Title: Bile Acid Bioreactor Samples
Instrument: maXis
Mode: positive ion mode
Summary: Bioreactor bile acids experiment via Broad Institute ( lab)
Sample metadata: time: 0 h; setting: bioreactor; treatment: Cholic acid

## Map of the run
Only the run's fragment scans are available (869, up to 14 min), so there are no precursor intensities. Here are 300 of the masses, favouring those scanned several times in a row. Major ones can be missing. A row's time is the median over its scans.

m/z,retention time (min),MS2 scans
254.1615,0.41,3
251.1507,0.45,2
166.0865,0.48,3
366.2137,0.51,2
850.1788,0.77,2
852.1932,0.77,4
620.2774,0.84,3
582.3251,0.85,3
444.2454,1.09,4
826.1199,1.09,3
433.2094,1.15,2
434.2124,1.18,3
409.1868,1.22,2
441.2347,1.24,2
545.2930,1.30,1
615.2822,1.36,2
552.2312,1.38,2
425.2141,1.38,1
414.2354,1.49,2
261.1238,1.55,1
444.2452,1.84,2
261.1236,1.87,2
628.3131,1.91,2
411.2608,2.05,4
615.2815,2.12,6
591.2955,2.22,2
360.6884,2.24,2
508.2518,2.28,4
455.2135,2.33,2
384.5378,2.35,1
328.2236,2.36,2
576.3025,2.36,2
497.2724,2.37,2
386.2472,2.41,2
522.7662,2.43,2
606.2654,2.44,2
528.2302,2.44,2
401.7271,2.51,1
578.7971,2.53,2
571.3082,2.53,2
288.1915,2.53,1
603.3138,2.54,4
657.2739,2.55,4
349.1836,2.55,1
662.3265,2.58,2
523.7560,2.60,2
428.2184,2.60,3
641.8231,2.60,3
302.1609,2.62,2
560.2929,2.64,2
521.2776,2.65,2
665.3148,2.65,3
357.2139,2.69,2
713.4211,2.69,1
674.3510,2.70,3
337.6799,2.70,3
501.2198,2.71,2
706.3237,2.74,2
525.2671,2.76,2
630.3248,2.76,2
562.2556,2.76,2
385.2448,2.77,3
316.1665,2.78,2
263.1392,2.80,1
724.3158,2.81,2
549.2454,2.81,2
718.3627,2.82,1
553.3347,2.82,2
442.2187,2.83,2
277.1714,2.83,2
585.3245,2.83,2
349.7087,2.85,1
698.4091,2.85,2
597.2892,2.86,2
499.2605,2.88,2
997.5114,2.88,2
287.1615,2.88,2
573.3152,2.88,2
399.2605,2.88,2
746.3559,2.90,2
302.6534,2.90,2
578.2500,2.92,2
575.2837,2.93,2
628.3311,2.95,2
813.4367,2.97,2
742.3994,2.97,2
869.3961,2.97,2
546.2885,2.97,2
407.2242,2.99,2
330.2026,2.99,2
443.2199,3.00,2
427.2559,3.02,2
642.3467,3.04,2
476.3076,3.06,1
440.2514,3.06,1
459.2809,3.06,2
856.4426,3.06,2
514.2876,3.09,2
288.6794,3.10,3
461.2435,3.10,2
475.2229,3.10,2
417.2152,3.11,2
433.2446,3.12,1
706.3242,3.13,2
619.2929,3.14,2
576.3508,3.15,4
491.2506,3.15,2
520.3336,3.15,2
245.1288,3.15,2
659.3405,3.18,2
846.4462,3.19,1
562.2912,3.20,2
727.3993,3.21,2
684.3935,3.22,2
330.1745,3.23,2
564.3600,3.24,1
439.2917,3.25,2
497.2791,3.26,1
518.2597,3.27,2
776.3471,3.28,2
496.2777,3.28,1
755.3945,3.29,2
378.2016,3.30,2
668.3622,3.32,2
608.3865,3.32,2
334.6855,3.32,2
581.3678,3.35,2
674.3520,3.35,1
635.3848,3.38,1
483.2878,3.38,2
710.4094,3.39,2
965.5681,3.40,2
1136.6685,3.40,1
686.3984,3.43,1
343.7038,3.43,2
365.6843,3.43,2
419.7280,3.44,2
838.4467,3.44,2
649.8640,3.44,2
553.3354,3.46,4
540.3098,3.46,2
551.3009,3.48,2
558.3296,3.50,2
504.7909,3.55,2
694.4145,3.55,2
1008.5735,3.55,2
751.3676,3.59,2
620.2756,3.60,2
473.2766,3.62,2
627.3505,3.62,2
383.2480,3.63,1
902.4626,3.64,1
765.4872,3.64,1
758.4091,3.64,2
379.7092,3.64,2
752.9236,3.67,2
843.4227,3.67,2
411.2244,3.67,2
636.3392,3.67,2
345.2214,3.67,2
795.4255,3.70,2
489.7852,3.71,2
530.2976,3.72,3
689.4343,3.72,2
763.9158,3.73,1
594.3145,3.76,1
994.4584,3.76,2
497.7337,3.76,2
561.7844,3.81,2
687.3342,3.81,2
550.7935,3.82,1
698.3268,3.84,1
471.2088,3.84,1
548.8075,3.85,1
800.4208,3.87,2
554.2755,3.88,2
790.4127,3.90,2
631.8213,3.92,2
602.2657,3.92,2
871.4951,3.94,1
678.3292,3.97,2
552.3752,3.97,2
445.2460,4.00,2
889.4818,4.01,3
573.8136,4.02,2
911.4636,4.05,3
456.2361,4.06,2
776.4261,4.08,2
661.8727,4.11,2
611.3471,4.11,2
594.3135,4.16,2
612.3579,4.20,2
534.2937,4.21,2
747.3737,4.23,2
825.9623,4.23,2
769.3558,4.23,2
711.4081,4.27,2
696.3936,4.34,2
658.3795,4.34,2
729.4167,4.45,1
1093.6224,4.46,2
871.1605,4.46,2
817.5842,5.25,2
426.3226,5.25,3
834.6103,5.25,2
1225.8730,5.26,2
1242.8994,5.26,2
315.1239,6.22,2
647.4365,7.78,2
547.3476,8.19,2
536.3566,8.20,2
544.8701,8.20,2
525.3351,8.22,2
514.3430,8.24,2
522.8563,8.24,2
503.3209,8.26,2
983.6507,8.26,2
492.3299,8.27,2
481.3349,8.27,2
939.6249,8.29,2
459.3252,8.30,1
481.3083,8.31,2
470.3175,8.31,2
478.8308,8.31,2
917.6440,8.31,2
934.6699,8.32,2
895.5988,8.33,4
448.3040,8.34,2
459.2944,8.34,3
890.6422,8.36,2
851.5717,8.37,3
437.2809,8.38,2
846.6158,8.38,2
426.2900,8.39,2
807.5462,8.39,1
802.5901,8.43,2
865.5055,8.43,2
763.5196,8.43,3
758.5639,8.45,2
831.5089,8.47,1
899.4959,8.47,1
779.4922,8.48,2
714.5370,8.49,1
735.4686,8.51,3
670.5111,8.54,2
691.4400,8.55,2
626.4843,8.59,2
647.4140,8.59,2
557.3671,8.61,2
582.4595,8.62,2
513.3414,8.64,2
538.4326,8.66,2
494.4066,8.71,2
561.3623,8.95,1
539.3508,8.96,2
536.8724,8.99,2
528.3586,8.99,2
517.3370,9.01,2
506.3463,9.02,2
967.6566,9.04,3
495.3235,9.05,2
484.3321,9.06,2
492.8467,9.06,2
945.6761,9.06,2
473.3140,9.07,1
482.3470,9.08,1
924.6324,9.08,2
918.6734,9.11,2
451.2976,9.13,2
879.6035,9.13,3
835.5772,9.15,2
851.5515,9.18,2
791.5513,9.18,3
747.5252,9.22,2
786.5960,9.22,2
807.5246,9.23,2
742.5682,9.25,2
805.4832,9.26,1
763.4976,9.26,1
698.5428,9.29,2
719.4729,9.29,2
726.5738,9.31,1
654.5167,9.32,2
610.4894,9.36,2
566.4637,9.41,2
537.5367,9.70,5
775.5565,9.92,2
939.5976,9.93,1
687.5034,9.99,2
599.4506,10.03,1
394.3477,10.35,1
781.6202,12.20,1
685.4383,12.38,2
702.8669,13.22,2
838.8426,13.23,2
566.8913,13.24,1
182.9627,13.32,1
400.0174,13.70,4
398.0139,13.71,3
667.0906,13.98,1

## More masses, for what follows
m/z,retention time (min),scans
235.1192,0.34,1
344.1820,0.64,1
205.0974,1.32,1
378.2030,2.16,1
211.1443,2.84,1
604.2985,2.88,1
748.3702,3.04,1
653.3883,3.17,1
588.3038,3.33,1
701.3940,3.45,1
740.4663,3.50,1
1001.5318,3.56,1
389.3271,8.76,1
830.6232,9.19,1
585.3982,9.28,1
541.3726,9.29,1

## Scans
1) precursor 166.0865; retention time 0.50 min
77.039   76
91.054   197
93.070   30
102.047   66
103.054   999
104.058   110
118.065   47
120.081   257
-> [M+H]+ of C9H11NO2. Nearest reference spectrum Phenylalanine, C(N)(Cc1ccccc1)C(=O)O; the fit is partial, so an isomer is as likely.
Peak formulas, by exact mass:
- 77.039: C6H5+
- 91.054: C7H7+
- 93.070: C7H9+
- 103.054: C8H7+
- 118.065: C8H8N+
- 120.081: C8H10N+

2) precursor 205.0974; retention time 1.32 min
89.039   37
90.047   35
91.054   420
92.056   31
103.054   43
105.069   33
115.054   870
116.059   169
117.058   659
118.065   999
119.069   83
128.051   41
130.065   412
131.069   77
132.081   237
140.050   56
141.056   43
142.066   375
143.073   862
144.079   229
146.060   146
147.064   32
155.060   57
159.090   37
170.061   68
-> [M+H]+ of Tryptophan (C11H12N2O2); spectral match. NC(Cc1c[nH]c2ccccc12)C(=O)O.
Peak formulas, by exact mass:
- 89.039: C7H5+
- 91.054: C7H7+
- 103.054: C8H7+
- 105.069: C8H9+
- 115.054: C9H7+
- 117.058: C8H7N+•
- 118.065: C8H8N+ from *c1c[nH]c2ccccc12
- 130.065: C9H8N+ indolylmethyl (quinolinium)
- 132.081: C9H10N+ from *Cc1c[nH]c2ccccc12
- 140.050: C10H6N+
- 142.066: C10H8N+
- 143.073: C10H9N+•
- 146.060: C9H8NO+
- 155.060: C10H7N2+
- 170.061: C11H8NO+

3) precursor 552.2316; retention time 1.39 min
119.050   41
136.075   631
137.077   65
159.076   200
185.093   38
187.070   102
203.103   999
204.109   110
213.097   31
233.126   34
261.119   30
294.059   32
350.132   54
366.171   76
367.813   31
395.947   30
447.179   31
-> Tentatively CC(NC(=O)C(N)CC(=O)O)C(=O)NC(Cc1ccc(O)cc1)C(=O)N1CCCC1C(=O)NC(CO)C(=O)O or a related isomer (C24H33N5O10, [M+H]+). (p = 0.54).
Peak formulas, by exact mass:
- 119.050: C8H7O+
- 136.075: C8H10NO+
- 159.076: C6H11N2O3+
- 187.070: C5H9N5O3+•
- 203.103: C8H15N2O4+
- 366.171: C22H24NO4+

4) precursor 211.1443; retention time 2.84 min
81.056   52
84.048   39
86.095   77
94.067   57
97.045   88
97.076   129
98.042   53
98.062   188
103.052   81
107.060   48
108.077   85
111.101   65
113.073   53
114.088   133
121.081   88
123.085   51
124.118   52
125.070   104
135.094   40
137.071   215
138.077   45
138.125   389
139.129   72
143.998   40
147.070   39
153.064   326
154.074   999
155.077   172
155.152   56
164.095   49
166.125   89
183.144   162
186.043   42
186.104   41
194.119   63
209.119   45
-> Tentatively Cyclo(proline-leucine), CC(C)CC1NC(=O)C2CCCN2C1=O or a related isomer (C11H18N2O2, [M+H]+).

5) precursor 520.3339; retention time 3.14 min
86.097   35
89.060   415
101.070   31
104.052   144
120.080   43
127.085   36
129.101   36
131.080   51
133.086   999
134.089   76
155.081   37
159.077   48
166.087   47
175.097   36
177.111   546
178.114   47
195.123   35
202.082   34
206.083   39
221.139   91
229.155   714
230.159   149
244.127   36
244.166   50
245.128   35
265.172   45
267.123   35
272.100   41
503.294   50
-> [M+NH4]+ of C22H46O12, probably undecaethylene glycol, OCCOCCOCCOCCOCCOCCOCCOCCOCCOCCOCCO.

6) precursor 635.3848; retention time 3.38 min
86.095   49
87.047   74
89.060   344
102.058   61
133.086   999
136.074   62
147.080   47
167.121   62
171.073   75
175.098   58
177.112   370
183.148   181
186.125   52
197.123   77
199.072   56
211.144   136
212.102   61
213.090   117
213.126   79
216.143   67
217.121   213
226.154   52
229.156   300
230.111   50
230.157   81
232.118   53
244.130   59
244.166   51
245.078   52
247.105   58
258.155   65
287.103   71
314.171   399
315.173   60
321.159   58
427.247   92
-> [M+H]+ of C28H58O15, probably HO-PEG14-OH, OCCOCCOCCOCCOCCOCCOCCOCCOCCOCCOCCOCCOCCOCCO. This scan alone may not settle the call. (p = 0.79).
Structure candidates for C28H58O15 [M+H]+, most likely first:
- 79% HO-PEG14-OH, OCCOCCOCCOCCOCCOCCOCCOCCOCCOCCOCCOCCOCCOCCO
- 21% something else
Peak formulas, by exact mass:
- 89.060: C4H9O2+ from *CCOCCO
- 133.086: C6H13O3+ from *CCOCCOCCO
- 147.080: C10H11O+
- 177.112: C8H17O4+ from *CCOCCOCCOCCO
- 213.090: C14H13O2+
- 217.121: C14H17O2+
- 314.171: C16H26O6+•

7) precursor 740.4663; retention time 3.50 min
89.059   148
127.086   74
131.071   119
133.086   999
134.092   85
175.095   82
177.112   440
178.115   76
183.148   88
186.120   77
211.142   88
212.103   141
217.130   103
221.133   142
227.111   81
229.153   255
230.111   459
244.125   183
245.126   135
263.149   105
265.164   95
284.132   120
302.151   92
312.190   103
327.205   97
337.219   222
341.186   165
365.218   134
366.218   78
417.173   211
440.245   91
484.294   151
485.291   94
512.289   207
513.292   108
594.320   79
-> Tentatively HO-PEG16-OH, OCCOCCOCCOCCOCCOCCOCCOCCOCCOCCOCCOCCOCCOCCOCCOCCO (C32H66O17, [M+NH4]+). (p = 0.61).
Structure candidates for C32H66O17 [M+NH4]+, most likely first:
- 61% HO-PEG16-OH, OCCOCCOCCOCCOCCOCCOCCOCCOCCOCCOCCOCCOCCOCCOCCOCCO
- 39% something else
Peak formulas, by exact mass:
- 89.059: C4H9O2+
- 131.071: C6H11O3+
- 133.086: C6H13O3+
- 177.112: C8H17O4+
- 221.133: C17H17+
- 244.125: C19H16+•
- 263.149: C12H23O6+
- 265.164: C12H25O6+
- 365.218: C17H33O8+

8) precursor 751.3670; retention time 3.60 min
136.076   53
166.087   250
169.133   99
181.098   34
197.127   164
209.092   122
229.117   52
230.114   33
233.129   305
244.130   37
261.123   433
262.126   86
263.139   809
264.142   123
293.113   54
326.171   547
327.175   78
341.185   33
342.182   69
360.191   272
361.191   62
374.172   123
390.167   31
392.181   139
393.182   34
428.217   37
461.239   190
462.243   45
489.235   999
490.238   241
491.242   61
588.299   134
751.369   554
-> [M+H]+ of C38H50N6O10; probably CC(C)C(NC(=O)C1CCCN1C(=O)C(N)Cc1ccc(O)cc1)C(=O)NC(CCC(=O)O)C(=O)N1CCCC1C(=O)NC(Cc1ccccc1)C(=O)O or a near isomer. (p = 0.77).
Peak formulas, by exact mass:
- 136.076: C8H10NO+
- 166.087: C9H12NO2+
- 169.133: C9H17N2O+
- 197.127: C8H15N5O+•
- 209.092: C10H13N2O3+
- 229.117: C10H17N2O4+
- 233.129: C13H17N2O2+
- 261.123: C14H17N2O3+
- 263.139: C14H19N2O3+
- 293.113: C14H17N2O5+
- 326.171: C15H24N3O5+
- 360.191: C19H26N3O4+
- 392.181: C19H26N3O6+
- 489.235: C24H33N4O7+
- 588.299: C36H38N5O3+
- 751.369: precursor

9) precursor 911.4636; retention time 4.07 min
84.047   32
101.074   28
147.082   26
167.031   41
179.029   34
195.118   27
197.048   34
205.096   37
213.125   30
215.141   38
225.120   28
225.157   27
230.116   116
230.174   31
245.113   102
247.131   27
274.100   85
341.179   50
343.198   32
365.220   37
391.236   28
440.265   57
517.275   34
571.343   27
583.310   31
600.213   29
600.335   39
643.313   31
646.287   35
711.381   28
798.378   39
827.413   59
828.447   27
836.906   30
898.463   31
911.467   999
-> Tentatively CCC(C)C(NC(=O)C1CCCN1C(=O)CNC(=O)C1CCCN1C(=O)C(Cc1ccccc1)NC(=O)C1CCCN1C(=O)C(Cc1ccc(O)cc1)NC(=O)C(N)C(C)C)C(=O)O or a related isomer (C46H64N8O10, [M+Na]+). This ion alone may not settle the call. (p = 0.51).
Peak formulas, by exact mass:
- 195.118: C15H15+
- 205.096: C11H13N2O2+
- 213.125: C13H18NaO+
- 215.141: C13H20NaO+
- 230.116: C12H14N4O+•
- 245.113: C10H17N2O5+
- 798.378: C40H53N7NaO9+
- 911.467: precursor

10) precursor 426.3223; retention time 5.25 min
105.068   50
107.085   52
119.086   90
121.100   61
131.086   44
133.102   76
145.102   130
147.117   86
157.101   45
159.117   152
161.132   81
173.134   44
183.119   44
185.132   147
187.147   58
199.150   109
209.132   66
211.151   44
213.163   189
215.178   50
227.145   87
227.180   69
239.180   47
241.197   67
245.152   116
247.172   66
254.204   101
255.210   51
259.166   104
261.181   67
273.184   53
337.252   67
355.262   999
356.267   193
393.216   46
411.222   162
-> [M+NH4]+ of C24H40O5: cholic acid, CC(CCC(=O)O)C1CCC2C3C(O)CC4CC(O)CCC4(C)C3CC(O)C12C, or an isomer much like it. (p = 0.96).
Structure candidates for C24H40O5 [M+NH4]+, most likely first:
- 44% cholic acid, CC(CCC(=O)O)C1CCC2C3C(O)CC4CC(O)CCC4(C)C3CC(O)C12C
- 10% Muricholic acid, CC(CCC(=O)O)C1CCC2C3C(O)C(O)C4CC(O)CCC4(C)C3CCC12C
- 7% CC(CCC(=O)O)C1C(O)CC2C3C(O)CC4CCCCC4(C)C3CC(O)C21C
- 5% CC(CCC(=O)O)C1CC(O)C2C3CCC4CC(O)CCC4(C)C3C(O)CC12C
- 4% 1,3,12-Trihydroxycholan-24-oic acid, CC(CCC(=O)O)C1CCC2C3CCC4CC(O)CC(O)C4(C)C3CC(O)C12C
- 30% something else
Peak formulas, by exact mass:
- 107.085: C8H11+
- 119.086: C9H11+
- 131.086: C10H11+
- 133.102: C10H13+
- 145.102: C11H13+
- 147.117: C11H15+
- 157.101: C12H13+
- 159.117: C12H15+
- 161.132: C12H17+
- 185.132: C14H17+
- 209.132: C16H17+
- 213.163: C16H21+
- 215.178: C16H23+
- 227.180: C17H23+
- 337.252: C24H33O+
- 355.262: C24H35O2+

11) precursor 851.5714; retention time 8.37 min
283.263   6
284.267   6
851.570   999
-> Tentatively CCCCCCCCCCCCCCCC(=O)OCCOCCOCCOCCOCCOCCOCCOCCOCCOCCOCCOCCOCCO or a related isomer (C42H84O15, [M+Na]+). This ion alone may not settle the call. (p = 0.69).
Peak formulas, by exact mass:
- 283.263: C18H35O2+
- 851.570: precursor

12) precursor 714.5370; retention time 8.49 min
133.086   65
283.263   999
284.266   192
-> [M+NH4]+ of C36H72O12; probably CCCCCCCCCCCCCCCC(=O)OCCOCCOCCOCCOCCOCCOCCOCCOCCOCCO or a near isomer. (p = 0.74).
Peak formulas, by exact mass:
- 133.086: C6H13O3+
- 283.263: C18H35O2+

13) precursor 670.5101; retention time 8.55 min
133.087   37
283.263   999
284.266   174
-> [M+NH4]+ of C34H68O11; probably CCCCCCCCCCCCCCCC(=O)OCCOCCOCCOCCOCCOCCOCCOCCOCCO or a near isomer. (p = 0.71). Class: Fatty Acyls.
Peak formulas, by exact mass:
- 283.263: C18H35O2+

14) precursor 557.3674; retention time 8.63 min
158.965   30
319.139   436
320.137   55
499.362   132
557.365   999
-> [M+Na]+ of C28H54O9; probably CCCCCCCCCCCCCCCC(=O)OCCOCCOCCOCCOCCOCC(=O)O or a near isomer. (p = 0.74).
Peak formulas, by exact mass:
- 319.139: C14H23O8+
- 557.365: precursor

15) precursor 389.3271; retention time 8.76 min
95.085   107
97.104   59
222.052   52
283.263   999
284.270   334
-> [M+H]+ of C22H44O5; probably 2-[2-(2-hydroxyethoxy)ethoxy]ethyl hexadecanoate, CCCCCCCCCCCCCCCC(=O)OCCOCCOCCO or a near isomer. (p = 0.76). Class: Fatty Acyls.
Peak formulas, by exact mass:
- 95.085: C7H11+
- 283.263: C18H35O2+

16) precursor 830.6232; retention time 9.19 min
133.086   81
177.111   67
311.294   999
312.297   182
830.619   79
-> [M+NH4]+ of C42H84O14; probably CCCCCCCCCCCCCCCCCC(=O)OCCOCCOCCOCCOCCOCCOCCOCCOCCOCCOCCOCCO or a near isomer. (p = 0.72).
Peak formulas, by exact mass:
- 133.086: C6H13O3+
- 177.111: C8H17O4+
- 311.294: C20H39O2+
- 830.619: precursor

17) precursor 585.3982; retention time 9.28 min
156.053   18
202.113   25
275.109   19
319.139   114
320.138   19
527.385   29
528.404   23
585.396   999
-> Tentatively CCCCCCCCCCCCCCCCCC(=O)OCCOCCOCCOCCOCCOCC(=O)O or a related isomer (C30H58O9, [M+Na]+). (p = 0.69).
Peak formulas, by exact mass:
- 319.139: C14H23O8+
- 585.396: precursor

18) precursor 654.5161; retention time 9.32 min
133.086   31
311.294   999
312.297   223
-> [M+NH4]+ of C34H68O10; probably CCCCCCCCCCCCCCCCCC(=O)OCCOCCOCCOCCOCCOCCOCCOCCO or a near isomer. (p = 0.74).
Peak formulas, by exact mass:
- 311.294: C20H39O2+

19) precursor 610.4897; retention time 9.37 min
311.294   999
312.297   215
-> Tentatively CCCCCCCCCCCCCCCCCC(=O)OCCOCCOCCOCCOCCOCCOCCO or a related isomer (C32H64O9, [M+NH4]+). (p = 0.58).
Peak formulas, by exact mass:
- 311.294: C20H39O2+

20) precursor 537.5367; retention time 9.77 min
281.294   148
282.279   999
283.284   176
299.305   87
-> Tentatively N-[2-(hexadecanoylamino)ethyl]hexadecanamide, CCCCCCCCCCCCCCCC(=O)NCCNC(=O)CCCCCCCCCCCCCCC or a related isomer (C34H68N2O2, [M+H]+). (p = 0.68).
Peak formulas, by exact mass:
- 282.279: C18H36NO+
- 299.305: C18H39N2O+

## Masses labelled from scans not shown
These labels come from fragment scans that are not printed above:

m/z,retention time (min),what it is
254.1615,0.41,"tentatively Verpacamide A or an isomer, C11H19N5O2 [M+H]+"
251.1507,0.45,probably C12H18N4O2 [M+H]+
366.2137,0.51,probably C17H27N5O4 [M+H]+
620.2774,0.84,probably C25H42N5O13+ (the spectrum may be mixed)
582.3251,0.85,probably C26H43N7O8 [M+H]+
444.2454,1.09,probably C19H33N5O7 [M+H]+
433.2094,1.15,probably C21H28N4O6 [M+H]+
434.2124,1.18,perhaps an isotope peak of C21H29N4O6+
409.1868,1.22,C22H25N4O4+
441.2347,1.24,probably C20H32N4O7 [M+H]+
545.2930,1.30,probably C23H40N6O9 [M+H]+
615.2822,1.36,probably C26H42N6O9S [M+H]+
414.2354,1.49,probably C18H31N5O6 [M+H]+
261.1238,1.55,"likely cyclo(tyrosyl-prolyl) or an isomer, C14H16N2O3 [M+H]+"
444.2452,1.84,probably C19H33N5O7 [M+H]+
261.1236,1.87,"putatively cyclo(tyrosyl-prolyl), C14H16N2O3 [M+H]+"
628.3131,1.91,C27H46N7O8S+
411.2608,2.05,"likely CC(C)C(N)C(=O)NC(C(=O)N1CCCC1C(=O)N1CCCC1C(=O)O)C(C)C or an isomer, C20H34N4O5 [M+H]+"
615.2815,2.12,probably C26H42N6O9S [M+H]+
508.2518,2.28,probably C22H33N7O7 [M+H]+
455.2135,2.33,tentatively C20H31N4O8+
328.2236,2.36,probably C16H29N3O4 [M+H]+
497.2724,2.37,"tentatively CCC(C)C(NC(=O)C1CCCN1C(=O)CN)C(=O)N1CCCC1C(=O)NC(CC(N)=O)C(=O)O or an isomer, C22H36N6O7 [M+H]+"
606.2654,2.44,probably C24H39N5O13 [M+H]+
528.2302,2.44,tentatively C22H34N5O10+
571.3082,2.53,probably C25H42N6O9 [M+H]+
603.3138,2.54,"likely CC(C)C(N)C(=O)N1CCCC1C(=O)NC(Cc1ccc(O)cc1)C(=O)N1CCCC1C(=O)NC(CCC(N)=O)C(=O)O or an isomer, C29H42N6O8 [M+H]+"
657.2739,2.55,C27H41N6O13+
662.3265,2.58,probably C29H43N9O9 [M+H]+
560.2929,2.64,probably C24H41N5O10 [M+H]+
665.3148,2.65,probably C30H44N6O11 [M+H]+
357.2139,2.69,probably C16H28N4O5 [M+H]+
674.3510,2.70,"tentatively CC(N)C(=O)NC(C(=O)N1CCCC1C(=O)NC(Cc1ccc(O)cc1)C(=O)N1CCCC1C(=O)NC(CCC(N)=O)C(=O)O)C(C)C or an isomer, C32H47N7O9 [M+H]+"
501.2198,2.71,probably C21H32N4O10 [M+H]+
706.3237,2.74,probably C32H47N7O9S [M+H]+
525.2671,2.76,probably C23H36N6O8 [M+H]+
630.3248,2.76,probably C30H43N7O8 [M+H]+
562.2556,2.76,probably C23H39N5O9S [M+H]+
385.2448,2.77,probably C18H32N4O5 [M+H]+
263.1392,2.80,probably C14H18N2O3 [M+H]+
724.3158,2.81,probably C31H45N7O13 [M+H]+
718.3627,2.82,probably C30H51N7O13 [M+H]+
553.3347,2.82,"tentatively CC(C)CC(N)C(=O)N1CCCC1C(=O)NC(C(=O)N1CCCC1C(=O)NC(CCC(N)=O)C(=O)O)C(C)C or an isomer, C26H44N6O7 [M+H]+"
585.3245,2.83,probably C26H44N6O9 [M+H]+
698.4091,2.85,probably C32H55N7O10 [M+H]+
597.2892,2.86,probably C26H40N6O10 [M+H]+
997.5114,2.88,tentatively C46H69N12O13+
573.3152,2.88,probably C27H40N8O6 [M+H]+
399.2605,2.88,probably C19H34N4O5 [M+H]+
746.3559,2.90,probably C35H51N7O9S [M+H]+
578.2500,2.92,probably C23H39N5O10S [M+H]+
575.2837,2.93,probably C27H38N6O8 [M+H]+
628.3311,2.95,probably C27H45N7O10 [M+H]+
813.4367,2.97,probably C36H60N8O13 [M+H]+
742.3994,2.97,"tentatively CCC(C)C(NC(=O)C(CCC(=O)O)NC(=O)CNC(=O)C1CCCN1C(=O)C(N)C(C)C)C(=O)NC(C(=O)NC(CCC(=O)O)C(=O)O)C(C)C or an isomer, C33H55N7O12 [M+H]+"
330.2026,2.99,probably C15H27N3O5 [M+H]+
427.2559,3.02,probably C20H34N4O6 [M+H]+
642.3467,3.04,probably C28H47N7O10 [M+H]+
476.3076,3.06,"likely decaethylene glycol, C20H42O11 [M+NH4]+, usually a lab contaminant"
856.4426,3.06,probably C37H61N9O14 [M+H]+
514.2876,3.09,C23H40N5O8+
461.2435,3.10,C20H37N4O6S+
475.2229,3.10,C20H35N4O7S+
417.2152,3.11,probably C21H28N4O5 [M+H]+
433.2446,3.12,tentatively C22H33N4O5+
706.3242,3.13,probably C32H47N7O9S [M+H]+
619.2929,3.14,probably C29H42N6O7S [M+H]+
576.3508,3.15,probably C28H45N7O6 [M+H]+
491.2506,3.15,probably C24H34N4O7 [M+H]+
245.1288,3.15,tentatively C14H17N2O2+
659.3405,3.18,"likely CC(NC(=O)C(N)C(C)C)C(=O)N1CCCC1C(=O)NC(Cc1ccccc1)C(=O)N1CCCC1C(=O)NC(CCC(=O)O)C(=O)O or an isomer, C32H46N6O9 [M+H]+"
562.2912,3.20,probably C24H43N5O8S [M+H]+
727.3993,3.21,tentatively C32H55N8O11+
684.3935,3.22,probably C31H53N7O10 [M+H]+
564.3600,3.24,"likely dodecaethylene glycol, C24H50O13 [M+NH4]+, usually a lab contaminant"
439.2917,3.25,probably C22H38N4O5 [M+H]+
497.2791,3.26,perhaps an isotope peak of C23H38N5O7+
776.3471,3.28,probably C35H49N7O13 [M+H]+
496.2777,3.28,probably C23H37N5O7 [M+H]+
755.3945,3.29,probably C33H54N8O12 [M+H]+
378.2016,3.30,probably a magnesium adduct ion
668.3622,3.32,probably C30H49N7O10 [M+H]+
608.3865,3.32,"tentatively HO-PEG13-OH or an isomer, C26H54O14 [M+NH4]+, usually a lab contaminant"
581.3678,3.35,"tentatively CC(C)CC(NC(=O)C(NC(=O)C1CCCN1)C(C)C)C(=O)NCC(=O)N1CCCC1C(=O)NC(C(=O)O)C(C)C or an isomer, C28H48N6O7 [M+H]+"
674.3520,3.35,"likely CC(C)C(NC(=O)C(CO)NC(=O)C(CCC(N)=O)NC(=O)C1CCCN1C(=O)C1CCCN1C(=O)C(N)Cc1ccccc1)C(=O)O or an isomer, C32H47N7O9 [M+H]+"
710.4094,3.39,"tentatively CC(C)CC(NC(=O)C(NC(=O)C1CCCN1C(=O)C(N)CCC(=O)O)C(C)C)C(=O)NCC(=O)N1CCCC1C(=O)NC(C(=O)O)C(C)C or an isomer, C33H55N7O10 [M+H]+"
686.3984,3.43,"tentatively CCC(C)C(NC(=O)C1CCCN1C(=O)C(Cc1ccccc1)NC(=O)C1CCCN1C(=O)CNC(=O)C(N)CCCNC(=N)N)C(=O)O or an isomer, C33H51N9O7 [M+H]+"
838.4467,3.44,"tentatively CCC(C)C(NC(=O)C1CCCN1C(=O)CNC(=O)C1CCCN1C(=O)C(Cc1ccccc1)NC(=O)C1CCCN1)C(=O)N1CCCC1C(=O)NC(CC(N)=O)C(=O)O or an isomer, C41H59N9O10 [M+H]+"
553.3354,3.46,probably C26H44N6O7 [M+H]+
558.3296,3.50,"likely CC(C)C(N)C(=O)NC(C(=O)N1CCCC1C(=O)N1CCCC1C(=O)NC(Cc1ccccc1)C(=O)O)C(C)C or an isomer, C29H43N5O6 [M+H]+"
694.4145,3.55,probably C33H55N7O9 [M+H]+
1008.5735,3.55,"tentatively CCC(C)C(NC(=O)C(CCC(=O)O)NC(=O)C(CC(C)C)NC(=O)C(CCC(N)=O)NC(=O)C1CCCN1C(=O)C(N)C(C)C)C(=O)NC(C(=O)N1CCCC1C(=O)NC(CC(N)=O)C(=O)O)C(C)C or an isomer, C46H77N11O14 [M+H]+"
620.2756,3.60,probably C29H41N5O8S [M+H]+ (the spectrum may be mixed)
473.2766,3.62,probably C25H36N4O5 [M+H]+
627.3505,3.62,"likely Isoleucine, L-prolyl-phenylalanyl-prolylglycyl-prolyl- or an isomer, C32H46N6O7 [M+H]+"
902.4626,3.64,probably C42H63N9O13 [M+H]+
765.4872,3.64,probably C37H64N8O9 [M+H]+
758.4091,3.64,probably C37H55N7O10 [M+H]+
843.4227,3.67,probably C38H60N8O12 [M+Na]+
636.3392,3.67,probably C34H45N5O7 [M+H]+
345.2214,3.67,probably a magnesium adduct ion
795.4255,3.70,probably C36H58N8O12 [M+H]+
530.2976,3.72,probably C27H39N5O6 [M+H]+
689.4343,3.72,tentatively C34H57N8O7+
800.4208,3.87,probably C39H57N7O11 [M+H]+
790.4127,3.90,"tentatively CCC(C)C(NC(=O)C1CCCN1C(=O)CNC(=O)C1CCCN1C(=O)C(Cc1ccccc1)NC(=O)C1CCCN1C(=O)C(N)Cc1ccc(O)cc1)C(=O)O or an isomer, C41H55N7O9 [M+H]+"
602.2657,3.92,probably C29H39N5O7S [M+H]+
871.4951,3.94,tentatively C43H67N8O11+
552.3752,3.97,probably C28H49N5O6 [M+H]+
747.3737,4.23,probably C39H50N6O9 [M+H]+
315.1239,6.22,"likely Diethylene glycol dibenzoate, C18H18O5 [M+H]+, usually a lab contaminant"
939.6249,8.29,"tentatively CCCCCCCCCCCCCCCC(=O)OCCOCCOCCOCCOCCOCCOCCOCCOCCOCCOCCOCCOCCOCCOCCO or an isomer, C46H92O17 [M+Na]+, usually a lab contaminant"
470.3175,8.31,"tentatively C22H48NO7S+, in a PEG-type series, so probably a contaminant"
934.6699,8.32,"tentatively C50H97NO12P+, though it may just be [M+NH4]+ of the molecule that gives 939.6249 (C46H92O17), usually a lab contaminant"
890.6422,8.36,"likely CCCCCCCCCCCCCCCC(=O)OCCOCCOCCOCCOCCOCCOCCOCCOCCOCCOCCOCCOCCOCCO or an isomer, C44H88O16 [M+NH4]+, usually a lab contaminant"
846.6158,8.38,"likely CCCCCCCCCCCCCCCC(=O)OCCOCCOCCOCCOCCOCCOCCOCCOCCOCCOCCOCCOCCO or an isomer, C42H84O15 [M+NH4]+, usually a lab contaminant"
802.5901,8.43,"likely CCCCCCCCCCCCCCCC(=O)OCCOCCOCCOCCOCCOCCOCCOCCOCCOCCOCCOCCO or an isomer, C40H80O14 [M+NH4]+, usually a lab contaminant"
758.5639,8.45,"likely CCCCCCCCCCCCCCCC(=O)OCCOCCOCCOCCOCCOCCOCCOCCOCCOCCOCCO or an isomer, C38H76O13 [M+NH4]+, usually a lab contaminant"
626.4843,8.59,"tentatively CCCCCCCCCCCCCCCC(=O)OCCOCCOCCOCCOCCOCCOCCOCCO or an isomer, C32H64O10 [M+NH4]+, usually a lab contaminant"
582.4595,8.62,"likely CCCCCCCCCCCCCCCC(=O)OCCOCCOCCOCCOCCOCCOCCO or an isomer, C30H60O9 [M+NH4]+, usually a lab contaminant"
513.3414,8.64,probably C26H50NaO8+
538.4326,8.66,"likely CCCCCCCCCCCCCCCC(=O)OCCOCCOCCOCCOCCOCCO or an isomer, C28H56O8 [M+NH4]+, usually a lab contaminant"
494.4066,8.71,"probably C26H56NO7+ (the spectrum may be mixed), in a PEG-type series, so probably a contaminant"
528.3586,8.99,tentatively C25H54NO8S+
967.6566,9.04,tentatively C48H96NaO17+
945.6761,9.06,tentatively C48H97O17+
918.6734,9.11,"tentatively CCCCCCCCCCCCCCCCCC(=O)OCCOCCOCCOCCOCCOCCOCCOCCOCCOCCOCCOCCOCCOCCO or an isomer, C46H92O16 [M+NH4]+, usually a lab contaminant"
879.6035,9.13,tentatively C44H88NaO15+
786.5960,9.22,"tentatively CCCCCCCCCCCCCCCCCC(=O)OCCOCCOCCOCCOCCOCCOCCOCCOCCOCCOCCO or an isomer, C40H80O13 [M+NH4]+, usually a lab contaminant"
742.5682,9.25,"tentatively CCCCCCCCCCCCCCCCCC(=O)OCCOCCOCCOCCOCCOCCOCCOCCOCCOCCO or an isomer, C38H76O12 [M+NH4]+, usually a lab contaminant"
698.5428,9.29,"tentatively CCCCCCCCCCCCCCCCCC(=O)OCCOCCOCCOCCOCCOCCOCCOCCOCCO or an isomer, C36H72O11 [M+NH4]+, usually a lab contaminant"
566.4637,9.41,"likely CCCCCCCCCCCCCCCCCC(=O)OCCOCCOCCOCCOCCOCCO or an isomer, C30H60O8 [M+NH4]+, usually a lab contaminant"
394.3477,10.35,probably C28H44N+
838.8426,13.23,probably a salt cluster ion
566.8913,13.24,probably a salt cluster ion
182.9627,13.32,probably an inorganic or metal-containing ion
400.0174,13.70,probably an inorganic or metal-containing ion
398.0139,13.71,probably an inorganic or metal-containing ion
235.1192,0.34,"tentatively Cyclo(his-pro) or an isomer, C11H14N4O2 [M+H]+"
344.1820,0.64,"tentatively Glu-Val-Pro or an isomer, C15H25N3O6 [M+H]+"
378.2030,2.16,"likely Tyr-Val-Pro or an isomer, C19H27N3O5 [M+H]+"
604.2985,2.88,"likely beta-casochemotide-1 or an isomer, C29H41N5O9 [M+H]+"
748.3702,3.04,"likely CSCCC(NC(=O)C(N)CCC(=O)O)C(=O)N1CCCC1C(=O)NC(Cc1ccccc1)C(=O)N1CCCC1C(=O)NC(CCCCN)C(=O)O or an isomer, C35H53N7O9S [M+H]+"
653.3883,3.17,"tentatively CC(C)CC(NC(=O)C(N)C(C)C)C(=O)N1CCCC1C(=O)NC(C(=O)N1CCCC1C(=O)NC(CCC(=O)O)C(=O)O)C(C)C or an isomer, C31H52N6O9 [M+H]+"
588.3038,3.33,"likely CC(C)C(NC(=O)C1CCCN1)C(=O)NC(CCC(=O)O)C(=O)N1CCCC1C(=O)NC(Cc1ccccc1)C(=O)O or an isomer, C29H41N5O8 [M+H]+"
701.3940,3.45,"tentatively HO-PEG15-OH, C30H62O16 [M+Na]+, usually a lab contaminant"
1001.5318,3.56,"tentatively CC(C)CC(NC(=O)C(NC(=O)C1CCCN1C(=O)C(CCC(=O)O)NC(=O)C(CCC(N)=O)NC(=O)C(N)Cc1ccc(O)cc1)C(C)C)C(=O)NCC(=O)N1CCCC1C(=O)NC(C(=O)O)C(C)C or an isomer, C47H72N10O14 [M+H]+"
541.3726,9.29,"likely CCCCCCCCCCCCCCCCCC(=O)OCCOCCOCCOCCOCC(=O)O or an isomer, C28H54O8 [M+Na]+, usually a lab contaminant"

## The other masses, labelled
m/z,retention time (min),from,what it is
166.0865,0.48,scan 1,"tentatively Phenylalanine or an isomer, C9H11NO2 [M+H]+"
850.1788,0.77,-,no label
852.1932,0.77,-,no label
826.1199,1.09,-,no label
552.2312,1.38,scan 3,"tentatively CC(NC(=O)C(N)CC(=O)O)C(=O)NC(Cc1ccc(O)cc1)C(=O)N1CCCC1C(=O)NC(CO)C(=O)O or an isomer, C24H33N5O10 [M+H]+"
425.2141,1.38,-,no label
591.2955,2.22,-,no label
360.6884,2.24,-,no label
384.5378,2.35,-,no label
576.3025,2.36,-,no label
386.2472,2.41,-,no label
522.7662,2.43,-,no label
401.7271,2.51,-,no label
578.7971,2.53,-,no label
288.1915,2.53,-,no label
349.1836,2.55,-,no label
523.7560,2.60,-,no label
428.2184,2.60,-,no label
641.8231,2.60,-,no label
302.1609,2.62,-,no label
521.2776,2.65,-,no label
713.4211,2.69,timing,probably [2M+H]+ of the molecule that gives 357.2139 (C16H28N4O5)
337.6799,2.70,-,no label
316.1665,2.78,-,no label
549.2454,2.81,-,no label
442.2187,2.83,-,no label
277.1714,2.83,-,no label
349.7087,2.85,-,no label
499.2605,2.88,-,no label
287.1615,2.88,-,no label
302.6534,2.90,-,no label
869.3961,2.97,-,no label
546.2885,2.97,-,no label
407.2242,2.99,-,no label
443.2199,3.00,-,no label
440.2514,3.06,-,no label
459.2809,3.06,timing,"probably [M+H]+ of the molecule that gives 476.3076 (likely decaethylene glycol), usually a lab contaminant"
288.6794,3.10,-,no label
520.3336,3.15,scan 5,"likely undecaethylene glycol, C22H46O12 [M+NH4]+, usually a lab contaminant"
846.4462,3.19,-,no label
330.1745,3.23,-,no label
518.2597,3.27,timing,probably [M+Na]+ of the molecule that gives 496.2777 (C23H37N5O7)
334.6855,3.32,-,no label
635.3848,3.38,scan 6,"likely HO-PEG14-OH, C28H58O15 [M+H]+, usually a lab contaminant"
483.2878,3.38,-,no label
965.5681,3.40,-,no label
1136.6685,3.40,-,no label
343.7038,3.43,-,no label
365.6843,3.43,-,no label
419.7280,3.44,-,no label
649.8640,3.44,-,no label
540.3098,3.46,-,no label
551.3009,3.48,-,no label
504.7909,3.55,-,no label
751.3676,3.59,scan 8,"likely CC(C)C(NC(=O)C1CCCN1C(=O)C(N)Cc1ccc(O)cc1)C(=O)NC(CCC(=O)O)C(=O)N1CCCC1C(=O)NC(Cc1ccccc1)C(=O)O or an isomer, C38H50N6O10 [M+H]+"
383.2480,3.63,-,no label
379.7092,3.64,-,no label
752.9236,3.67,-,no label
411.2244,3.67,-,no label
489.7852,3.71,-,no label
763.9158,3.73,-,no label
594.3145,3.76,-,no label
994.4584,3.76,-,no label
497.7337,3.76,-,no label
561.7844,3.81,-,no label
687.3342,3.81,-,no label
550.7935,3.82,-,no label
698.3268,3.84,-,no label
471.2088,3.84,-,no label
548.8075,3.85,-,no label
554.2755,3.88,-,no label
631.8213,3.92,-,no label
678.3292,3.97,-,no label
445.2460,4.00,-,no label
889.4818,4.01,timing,probably [M+H]+ of the molecule that gives 911.4636 (C46H64N8O10)
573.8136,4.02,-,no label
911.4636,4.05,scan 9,"tentatively CCC(C)C(NC(=O)C1CCCN1C(=O)CNC(=O)C1CCCN1C(=O)C(Cc1ccccc1)NC(=O)C1CCCN1C(=O)C(Cc1ccc(O)cc1)NC(=O)C(N)C(C)C)C(=O)O or an isomer, C46H64N8O10 [M+Na]+"
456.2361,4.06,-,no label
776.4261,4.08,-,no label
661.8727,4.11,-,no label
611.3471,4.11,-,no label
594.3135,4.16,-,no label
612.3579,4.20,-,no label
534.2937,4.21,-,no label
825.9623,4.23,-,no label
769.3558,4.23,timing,probably [M+Na]+ of the molecule that gives 747.3737 (C39H50N6O9)
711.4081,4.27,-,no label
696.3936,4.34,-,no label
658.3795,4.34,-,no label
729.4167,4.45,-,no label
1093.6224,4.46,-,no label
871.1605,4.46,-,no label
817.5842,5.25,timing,probably [2M+H]+ of the molecule that gives 426.3226 (cholic acid or an isomer)
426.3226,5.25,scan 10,"cholic acid or an isomer, C24H40O5 [M+NH4]+"
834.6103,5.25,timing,probably [2M+NH4]+ of the molecule that gives 426.3226 (cholic acid or an isomer)
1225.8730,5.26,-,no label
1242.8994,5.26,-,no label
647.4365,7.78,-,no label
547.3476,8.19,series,"probably a PEG-type polymer or detergent, in a series with steps of C2H4O"
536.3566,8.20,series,"probably a PEG-type polymer or detergent, in a series with steps of C2H4O"
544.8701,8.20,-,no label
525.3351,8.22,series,"probably a PEG-type polymer or detergent, in a series with steps of C2H4O"
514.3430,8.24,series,"probably a PEG-type polymer or detergent, in a series with steps of C2H4O"
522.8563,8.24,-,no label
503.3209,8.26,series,"probably a PEG-type polymer or detergent, in a series with steps of C2H4O"
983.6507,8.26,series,"probably a PEG-type polymer or detergent, in a series with steps of C2H4O"
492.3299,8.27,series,"probably a PEG-type polymer or detergent, in a series with steps of C2H4O"
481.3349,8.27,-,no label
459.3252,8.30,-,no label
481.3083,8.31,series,"probably a PEG-type polymer or detergent, in a series with steps of C2H4O"
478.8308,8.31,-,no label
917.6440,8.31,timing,"probably [M+H]+ of the molecule that gives 939.6249 (C46H92O17), usually a lab contaminant"
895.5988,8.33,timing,"probably [M+Na]+ of the molecule that gives 890.6422 (C44H88O16), usually a lab contaminant"
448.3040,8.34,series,"probably a PEG-type polymer or detergent, in a series with steps of C2H4O"
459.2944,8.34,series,"probably a PEG-type polymer or detergent, in a series with steps of C2H4O"
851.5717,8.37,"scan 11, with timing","probably [M+Na]+ of the molecule that gives 846.6158 (C42H84O15), usually a lab contaminant"
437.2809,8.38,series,"probably a PEG-type polymer or detergent, in a series with steps of C2H4O"
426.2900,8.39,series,"probably a PEG-type polymer or detergent, in a series with steps of C2H4O"
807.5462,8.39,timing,"probably [M+Na]+ of the molecule that gives 802.5901 (C40H80O14), usually a lab contaminant"
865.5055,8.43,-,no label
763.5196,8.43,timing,"probably [M+Na]+ of the molecule that gives 758.5639 (C38H76O13), usually a lab contaminant"
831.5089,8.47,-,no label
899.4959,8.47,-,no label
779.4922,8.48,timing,"probably [M+K]+ of the molecule that gives 758.5639 (C38H76O13), usually a lab contaminant"
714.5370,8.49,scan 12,"likely CCCCCCCCCCCCCCCC(=O)OCCOCCOCCOCCOCCOCCOCCOCCOCCOCCO or an isomer, C36H72O12 [M+NH4]+, usually a lab contaminant"
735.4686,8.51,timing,"probably [M+K]+ of the molecule that gives 714.5370 (C36H72O12), usually a lab contaminant"
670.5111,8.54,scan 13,"likely CCCCCCCCCCCCCCCC(=O)OCCOCCOCCOCCOCCOCCOCCOCCOCCO or an isomer, C34H68O11 [M+NH4]+, usually a lab contaminant"
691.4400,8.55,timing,"probably [M+K]+ of the molecule that gives 670.5111 (C34H68O11), usually a lab contaminant"
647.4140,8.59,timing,"probably [M+K]+ of the molecule that gives 626.4843 (C32H64O10), usually a lab contaminant"
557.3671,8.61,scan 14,"likely CCCCCCCCCCCCCCCC(=O)OCCOCCOCCOCCOCCOCC(=O)O or an isomer, C28H54O9 [M+Na]+, usually a lab contaminant"
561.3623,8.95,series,"probably a PEG-type polymer or detergent, in a series with steps of C2H4O"
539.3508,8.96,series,"probably a PEG-type polymer or detergent, in a series with steps of C2H4O"
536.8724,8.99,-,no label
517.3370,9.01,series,"probably a PEG-type polymer or detergent, in a series with steps of C2H4O"
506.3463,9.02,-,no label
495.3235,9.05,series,"probably a PEG-type polymer or detergent, in a series with steps of C2H4O"
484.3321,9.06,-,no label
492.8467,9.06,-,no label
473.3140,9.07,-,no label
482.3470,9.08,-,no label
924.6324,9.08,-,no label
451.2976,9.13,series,"probably a PEG-type polymer or detergent, in a series with steps of C2H4O"
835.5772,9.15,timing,"probably [M+Na]+ of the molecule that gives 830.6232 (C42H84O14), usually a lab contaminant"
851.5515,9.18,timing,"probably [M+K]+ of the molecule that gives 830.6232 (C42H84O14), usually a lab contaminant"
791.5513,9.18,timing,"probably [M+Na]+ of the molecule that gives 786.5960 (C40H80O13), usually a lab contaminant"
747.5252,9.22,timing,"probably [M+Na]+ of the molecule that gives 742.5682 (C38H76O12), usually a lab contaminant"
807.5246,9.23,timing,"probably [M+K]+ of the molecule that gives 786.5960 (C40H80O13), usually a lab contaminant"
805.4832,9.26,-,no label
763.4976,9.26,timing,"probably [M+K]+ of the molecule that gives 742.5682 (C38H76O12), usually a lab contaminant"
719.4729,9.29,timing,"probably [M+K]+ of the molecule that gives 698.5428 (C36H72O11), usually a lab contaminant"
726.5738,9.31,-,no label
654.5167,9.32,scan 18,"likely CCCCCCCCCCCCCCCCCC(=O)OCCOCCOCCOCCOCCOCCOCCOCCO or an isomer, C34H68O10 [M+NH4]+, usually a lab contaminant"
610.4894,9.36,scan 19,"tentatively CCCCCCCCCCCCCCCCCC(=O)OCCOCCOCCOCCOCCOCCOCCO or an isomer, C32H64O9 [M+NH4]+, usually a lab contaminant"
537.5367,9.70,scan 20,"tentatively N-[2-(hexadecanoylamino)ethyl]hexadecanamide or an isomer, C34H68N2O2 [M+H]+, usually a lab contaminant"
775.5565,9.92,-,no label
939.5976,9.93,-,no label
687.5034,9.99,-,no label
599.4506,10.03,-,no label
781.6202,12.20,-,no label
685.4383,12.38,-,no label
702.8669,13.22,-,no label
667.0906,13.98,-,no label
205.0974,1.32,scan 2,"putatively Tryptophan, C11H12N2O2 [M+H]+"
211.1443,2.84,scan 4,"tentatively Cyclo(proline-leucine) or an isomer, C11H18N2O2 [M+H]+"
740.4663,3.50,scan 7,"tentatively HO-PEG16-OH, C32H66O17 [M+NH4]+, usually a lab contaminant"
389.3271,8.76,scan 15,"likely 2-[2-(2-hydroxyethoxy)ethoxy]ethyl hexadecanoate or an isomer, C22H44O5 [M+H]+, usually a lab contaminant"
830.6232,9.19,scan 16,"likely CCCCCCCCCCCCCCCCCC(=O)OCCOCCOCCOCCOCCOCCOCCOCCOCCOCCOCCOCCO or an isomer, C42H84O14 [M+NH4]+, usually a lab contaminant"
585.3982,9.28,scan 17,"tentatively CCCCCCCCCCCCCCCCCC(=O)OCCOCCOCCOCCOCCOCC(=O)O or an isomer, C30H58O9 [M+Na]+, usually a lab contaminant"

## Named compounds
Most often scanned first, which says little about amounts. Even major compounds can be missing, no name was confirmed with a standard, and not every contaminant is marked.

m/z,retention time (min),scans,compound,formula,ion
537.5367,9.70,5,"tentatively N-[2-(hexadecanoylamino)ethyl]hexadecanamide or an isomer, usually a lab contaminant",C34H68N2O2,[M+H]+
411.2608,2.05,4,likely CC(C)C(N)C(=O)NC(C(=O)N1CCCC1C(=O)N1CCCC1C(=O)O)C(C)C or an isomer,C20H34N4O5,[M+H]+
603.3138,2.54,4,likely CC(C)C(N)C(=O)N1CCCC1C(=O)NC(Cc1ccc(O)cc1)C(=O)N1CCCC1C(=O)NC(CCC(N)=O)C(=O)O or an isomer,C29H42N6O8,[M+H]+
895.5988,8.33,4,"likely CCCCCCCCCCCCCCCC(=O)OCCOCCOCCOCCOCCOCCOCCOCCOCCOCCOCCOCCOCCOCCO or an isomer, usually a lab contaminant",C44H88O16,probably [M+Na]+
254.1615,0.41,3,tentatively Verpacamide A or an isomer,C11H19N5O2,[M+H]+
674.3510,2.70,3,tentatively CC(N)C(=O)NC(C(=O)N1CCCC1C(=O)NC(Cc1ccc(O)cc1)C(=O)N1CCCC1C(=O)NC(CCC(N)=O)C(=O)O)C(C)C or an isomer,C32H47N7O9,[M+H]+
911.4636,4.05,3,tentatively CCC(C)C(NC(=O)C1CCCN1C(=O)CNC(=O)C1CCCN1C(=O)C(Cc1ccccc1)NC(=O)C1CCCN1C(=O)C(Cc1ccc(O)cc1)NC(=O)C(N)C(C)C)C(=O)O or an isomer,C46H64N8O10,[M+Na]+
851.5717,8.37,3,"likely CCCCCCCCCCCCCCCC(=O)OCCOCCOCCOCCOCCOCCOCCOCCOCCOCCOCCOCCOCCO or an isomer, usually a lab contaminant",C42H84O15,probably [M+Na]+
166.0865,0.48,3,tentatively Phenylalanine or an isomer,C9H11NO2,[M+H]+
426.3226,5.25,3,cholic acid or an isomer,C24H40O5,[M+NH4]+
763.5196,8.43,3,"likely CCCCCCCCCCCCCCCC(=O)OCCOCCOCCOCCOCCOCCOCCOCCOCCOCCOCCO or an isomer, usually a lab contaminant",C38H76O13,probably [M+Na]+
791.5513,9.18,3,"tentatively CCCCCCCCCCCCCCCCCC(=O)OCCOCCOCCOCCOCCOCCOCCOCCOCCOCCOCCO or an isomer, usually a lab contaminant",C40H80O13,probably [M+Na]+
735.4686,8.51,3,"likely CCCCCCCCCCCCCCCC(=O)OCCOCCOCCOCCOCCOCCOCCOCCOCCOCCO or an isomer, usually a lab contaminant",C36H72O12,probably [M+K]+
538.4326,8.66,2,"likely CCCCCCCCCCCCCCCC(=O)OCCOCCOCCOCCOCCOCCO or an isomer, usually a lab contaminant",C28H56O8,[M+NH4]+
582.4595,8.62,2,"likely CCCCCCCCCCCCCCCC(=O)OCCOCCOCCOCCOCCOCCOCCO or an isomer, usually a lab contaminant",C30H60O9,[M+NH4]+
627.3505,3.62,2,"likely Isoleucine, L-prolyl-phenylalanyl-prolylglycyl-prolyl- or an isomer",C32H46N6O7,[M+H]+
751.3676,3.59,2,likely CC(C)C(NC(=O)C1CCCN1C(=O)C(N)Cc1ccc(O)cc1)C(=O)NC(CCC(=O)O)C(=O)N1CCCC1C(=O)NC(Cc1ccccc1)C(=O)O or an isomer,C38H50N6O10,[M+H]+
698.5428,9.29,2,"tentatively CCCCCCCCCCCCCCCCCC(=O)OCCOCCOCCOCCOCCOCCOCCOCCOCCO or an isomer, usually a lab contaminant",C36H72O11,[M+NH4]+
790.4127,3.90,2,tentatively CCC(C)C(NC(=O)C1CCCN1C(=O)CNC(=O)C1CCCN1C(=O)C(Cc1ccccc1)NC(=O)C1CCCN1C(=O)C(N)Cc1ccc(O)cc1)C(=O)O or an isomer,C41H55N7O9,[M+H]+
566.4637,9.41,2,"likely CCCCCCCCCCCCCCCCCC(=O)OCCOCCOCCOCCOCCOCCO or an isomer, usually a lab contaminant",C30H60O8,[M+NH4]+
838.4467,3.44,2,tentatively CCC(C)C(NC(=O)C1CCCN1C(=O)CNC(=O)C1CCCN1C(=O)C(Cc1ccccc1)NC(=O)C1CCCN1)C(=O)N1CCCC1C(=O)NC(CC(N)=O)C(=O)O or an isomer,C41H59N9O10,[M+H]+
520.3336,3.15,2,"likely undecaethylene glycol, usually a lab contaminant",C22H46O12,[M+NH4]+
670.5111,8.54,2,"likely CCCCCCCCCCCCCCCC(=O)OCCOCCOCCOCCOCCOCCOCCOCCOCCO or an isomer, usually a lab contaminant",C34H68O11,[M+NH4]+
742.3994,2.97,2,tentatively CCC(C)C(NC(=O)C(CCC(=O)O)NC(=O)CNC(=O)C1CCCN1C(=O)C(N)C(C)C)C(=O)NC(C(=O)NC(CCC(=O)O)C(=O)O)C(C)C or an isomer,C33H55N7O12,[M+H]+
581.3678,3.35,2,tentatively CC(C)CC(NC(=O)C(NC(=O)C1CCCN1)C(C)C)C(=O)NCC(=O)N1CCCC1C(=O)NC(C(=O)O)C(C)C or an isomer,C28H48N6O7,[M+H]+
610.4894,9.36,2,"tentatively CCCCCCCCCCCCCCCCCC(=O)OCCOCCOCCOCCOCCOCCOCCO or an isomer, usually a lab contaminant",C32H64O9,[M+NH4]+
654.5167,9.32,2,"likely CCCCCCCCCCCCCCCCCC(=O)OCCOCCOCCOCCOCCOCCOCCOCCO or an isomer, usually a lab contaminant",C34H68O10,[M+NH4]+
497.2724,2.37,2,tentatively CCC(C)C(NC(=O)C1CCCN1C(=O)CN)C(=O)N1CCCC1C(=O)NC(CC(N)=O)C(=O)O or an isomer,C22H36N6O7,[M+H]+
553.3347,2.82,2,tentatively CC(C)CC(N)C(=O)N1CCCC1C(=O)NC(C(=O)N1CCCC1C(=O)NC(CCC(N)=O)C(=O)O)C(C)C or an isomer,C26H44N6O7,[M+H]+
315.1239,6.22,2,"likely Diethylene glycol dibenzoate, usually a lab contaminant",C18H18O5,[M+H]+
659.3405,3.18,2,likely CC(NC(=O)C(N)C(C)C)C(=O)N1CCCC1C(=O)NC(Cc1ccccc1)C(=O)N1CCCC1C(=O)NC(CCC(=O)O)C(=O)O or an isomer,C32H46N6O9,[M+H]+
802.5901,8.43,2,"likely CCCCCCCCCCCCCCCC(=O)OCCOCCOCCOCCOCCOCCOCCOCCOCCOCCOCCOCCO or an isomer, usually a lab contaminant",C40H80O14,[M+NH4]+
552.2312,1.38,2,tentatively CC(NC(=O)C(N)CC(=O)O)C(=O)NC(Cc1ccc(O)cc1)C(=O)N1CCCC1C(=O)NC(CO)C(=O)O or an isomer,C24H33N5O10,[M+H]+
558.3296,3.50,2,likely CC(C)C(N)C(=O)NC(C(=O)N1CCCC1C(=O)N1CCCC1C(=O)NC(Cc1ccccc1)C(=O)O)C(C)C or an isomer,C29H43N5O6,[M+H]+
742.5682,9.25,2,"tentatively CCCCCCCCCCCCCCCCCC(=O)OCCOCCOCCOCCOCCOCCOCCOCCOCCOCCO or an isomer, usually a lab contaminant",C38H76O12,[M+NH4]+
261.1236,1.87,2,putatively cyclo(tyrosyl-prolyl),C14H16N2O3,[M+H]+
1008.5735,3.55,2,tentatively CCC(C)C(NC(=O)C(CCC(=O)O)NC(=O)C(CC(C)C)NC(=O)C(CCC(N)=O)NC(=O)C1CCCN1C(=O)C(N)C(C)C)C(=O)NC(C(=O)N1CCCC1C(=O)NC(CC(N)=O)C(=O)O)C(C)C or an isomer,C46H77N11O14,[M+H]+
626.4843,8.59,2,"tentatively CCCCCCCCCCCCCCCC(=O)OCCOCCOCCOCCOCCOCCOCCOCCO or an isomer, usually a lab contaminant",C32H64O10,[M+NH4]+
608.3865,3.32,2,"tentatively HO-PEG13-OH or an isomer, usually a lab contaminant",C26H54O14,[M+NH4]+
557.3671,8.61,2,"likely CCCCCCCCCCCCCCCC(=O)OCCOCCOCCOCCOCCOCC(=O)O or an isomer, usually a lab contaminant",C28H54O9,[M+Na]+
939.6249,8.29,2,"tentatively CCCCCCCCCCCCCCCC(=O)OCCOCCOCCOCCOCCOCCOCCOCCOCCOCCOCCOCCOCCOCCOCCO or an isomer, usually a lab contaminant",C46H92O17,[M+Na]+
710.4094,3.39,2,tentatively CC(C)CC(NC(=O)C(NC(=O)C1CCCN1C(=O)C(N)CCC(=O)O)C(C)C)C(=O)NCC(=O)N1CCCC1C(=O)NC(C(=O)O)C(C)C or an isomer,C33H55N7O10,[M+H]+
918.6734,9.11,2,"tentatively CCCCCCCCCCCCCCCCCC(=O)OCCOCCOCCOCCOCCOCCOCCOCCOCCOCCOCCOCCOCCOCCO or an isomer, usually a lab contaminant",C46H92O16,[M+NH4]+
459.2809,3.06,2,"likely decaethylene glycol, usually a lab contaminant",C20H42O11,probably [M+H]+
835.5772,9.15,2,"likely CCCCCCCCCCCCCCCCCC(=O)OCCOCCOCCOCCOCCOCCOCCOCCOCCOCCOCCOCCO or an isomer, usually a lab contaminant",C42H84O14,probably [M+Na]+
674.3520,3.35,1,likely CC(C)C(NC(=O)C(CO)NC(=O)C(CCC(N)=O)NC(=O)C1CCCN1C(=O)C1CCCN1C(=O)C(N)Cc1ccccc1)C(=O)O or an isomer,C32H47N7O9,[M+H]+
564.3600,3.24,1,"likely dodecaethylene glycol, usually a lab contaminant",C24H50O13,[M+NH4]+
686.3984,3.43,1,tentatively CCC(C)C(NC(=O)C1CCCN1C(=O)C(Cc1ccccc1)NC(=O)C1CCCN1C(=O)CNC(=O)C(N)CCCNC(=N)N)C(=O)O or an isomer,C33H51N9O7,[M+H]+
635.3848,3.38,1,"likely HO-PEG14-OH, usually a lab contaminant",C28H58O15,[M+H]+
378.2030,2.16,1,likely Tyr-Val-Pro or an isomer,C19H27N3O5,[M+H]+
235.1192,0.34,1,tentatively Cyclo(his-pro) or an isomer,C11H14N4O2,[M+H]+
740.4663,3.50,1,"tentatively HO-PEG16-OH, usually a lab contaminant",C32H66O17,[M+NH4]+
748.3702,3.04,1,likely CSCCC(NC(=O)C(N)CCC(=O)O)C(=O)N1CCCC1C(=O)NC(Cc1ccccc1)C(=O)N1CCCC1C(=O)NC(CCCCN)C(=O)O or an isomer,C35H53N7O9S,[M+H]+
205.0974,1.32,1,putatively Tryptophan,C11H12N2O2,[M+H]+
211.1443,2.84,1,tentatively Cyclo(proline-leucine) or an isomer,C11H18N2O2,[M+H]+
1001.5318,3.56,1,tentatively CC(C)CC(NC(=O)C(NC(=O)C1CCCN1C(=O)C(CCC(=O)O)NC(=O)C(CCC(N)=O)NC(=O)C(N)Cc1ccc(O)cc1)C(C)C)C(=O)NCC(=O)N1CCCC1C(=O)NC(C(=O)O)C(C)C or an isomer,C47H72N10O14,[M+H]+
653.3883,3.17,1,tentatively CC(C)CC(NC(=O)C(N)C(C)C)C(=O)N1CCCC1C(=O)NC(C(=O)N1CCCC1C(=O)NC(CCC(=O)O)C(=O)O)C(C)C or an isomer,C31H52N6O9,[M+H]+
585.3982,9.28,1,"tentatively CCCCCCCCCCCCCCCCCC(=O)OCCOCCOCCOCCOCCOCC(=O)O or an isomer, usually a lab contaminant",C30H58O9,[M+Na]+
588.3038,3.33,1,likely CC(C)C(NC(=O)C1CCCN1)C(=O)NC(CCC(=O)O)C(=O)N1CCCC1C(=O)NC(Cc1ccccc1)C(=O)O or an isomer,C29H41N5O8,[M+H]+
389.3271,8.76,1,"likely 2-[2-(2-hydroxyethoxy)ethoxy]ethyl hexadecanoate or an isomer, usually a lab contaminant",C22H44O5,[M+H]+
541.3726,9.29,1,"likely CCCCCCCCCCCCCCCCCC(=O)OCCOCCOCCOCCOCC(=O)O or an isomer, usually a lab contaminant",C28H54O8,[M+Na]+
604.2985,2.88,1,likely beta-casochemotide-1 or an isomer,C29H41N5O9,[M+H]+
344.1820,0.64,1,tentatively Glu-Val-Pro or an isomer,C15H25N3O6,[M+H]+
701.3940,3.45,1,"tentatively HO-PEG15-OH, usually a lab contaminant",C30H62O16,[M+Na]+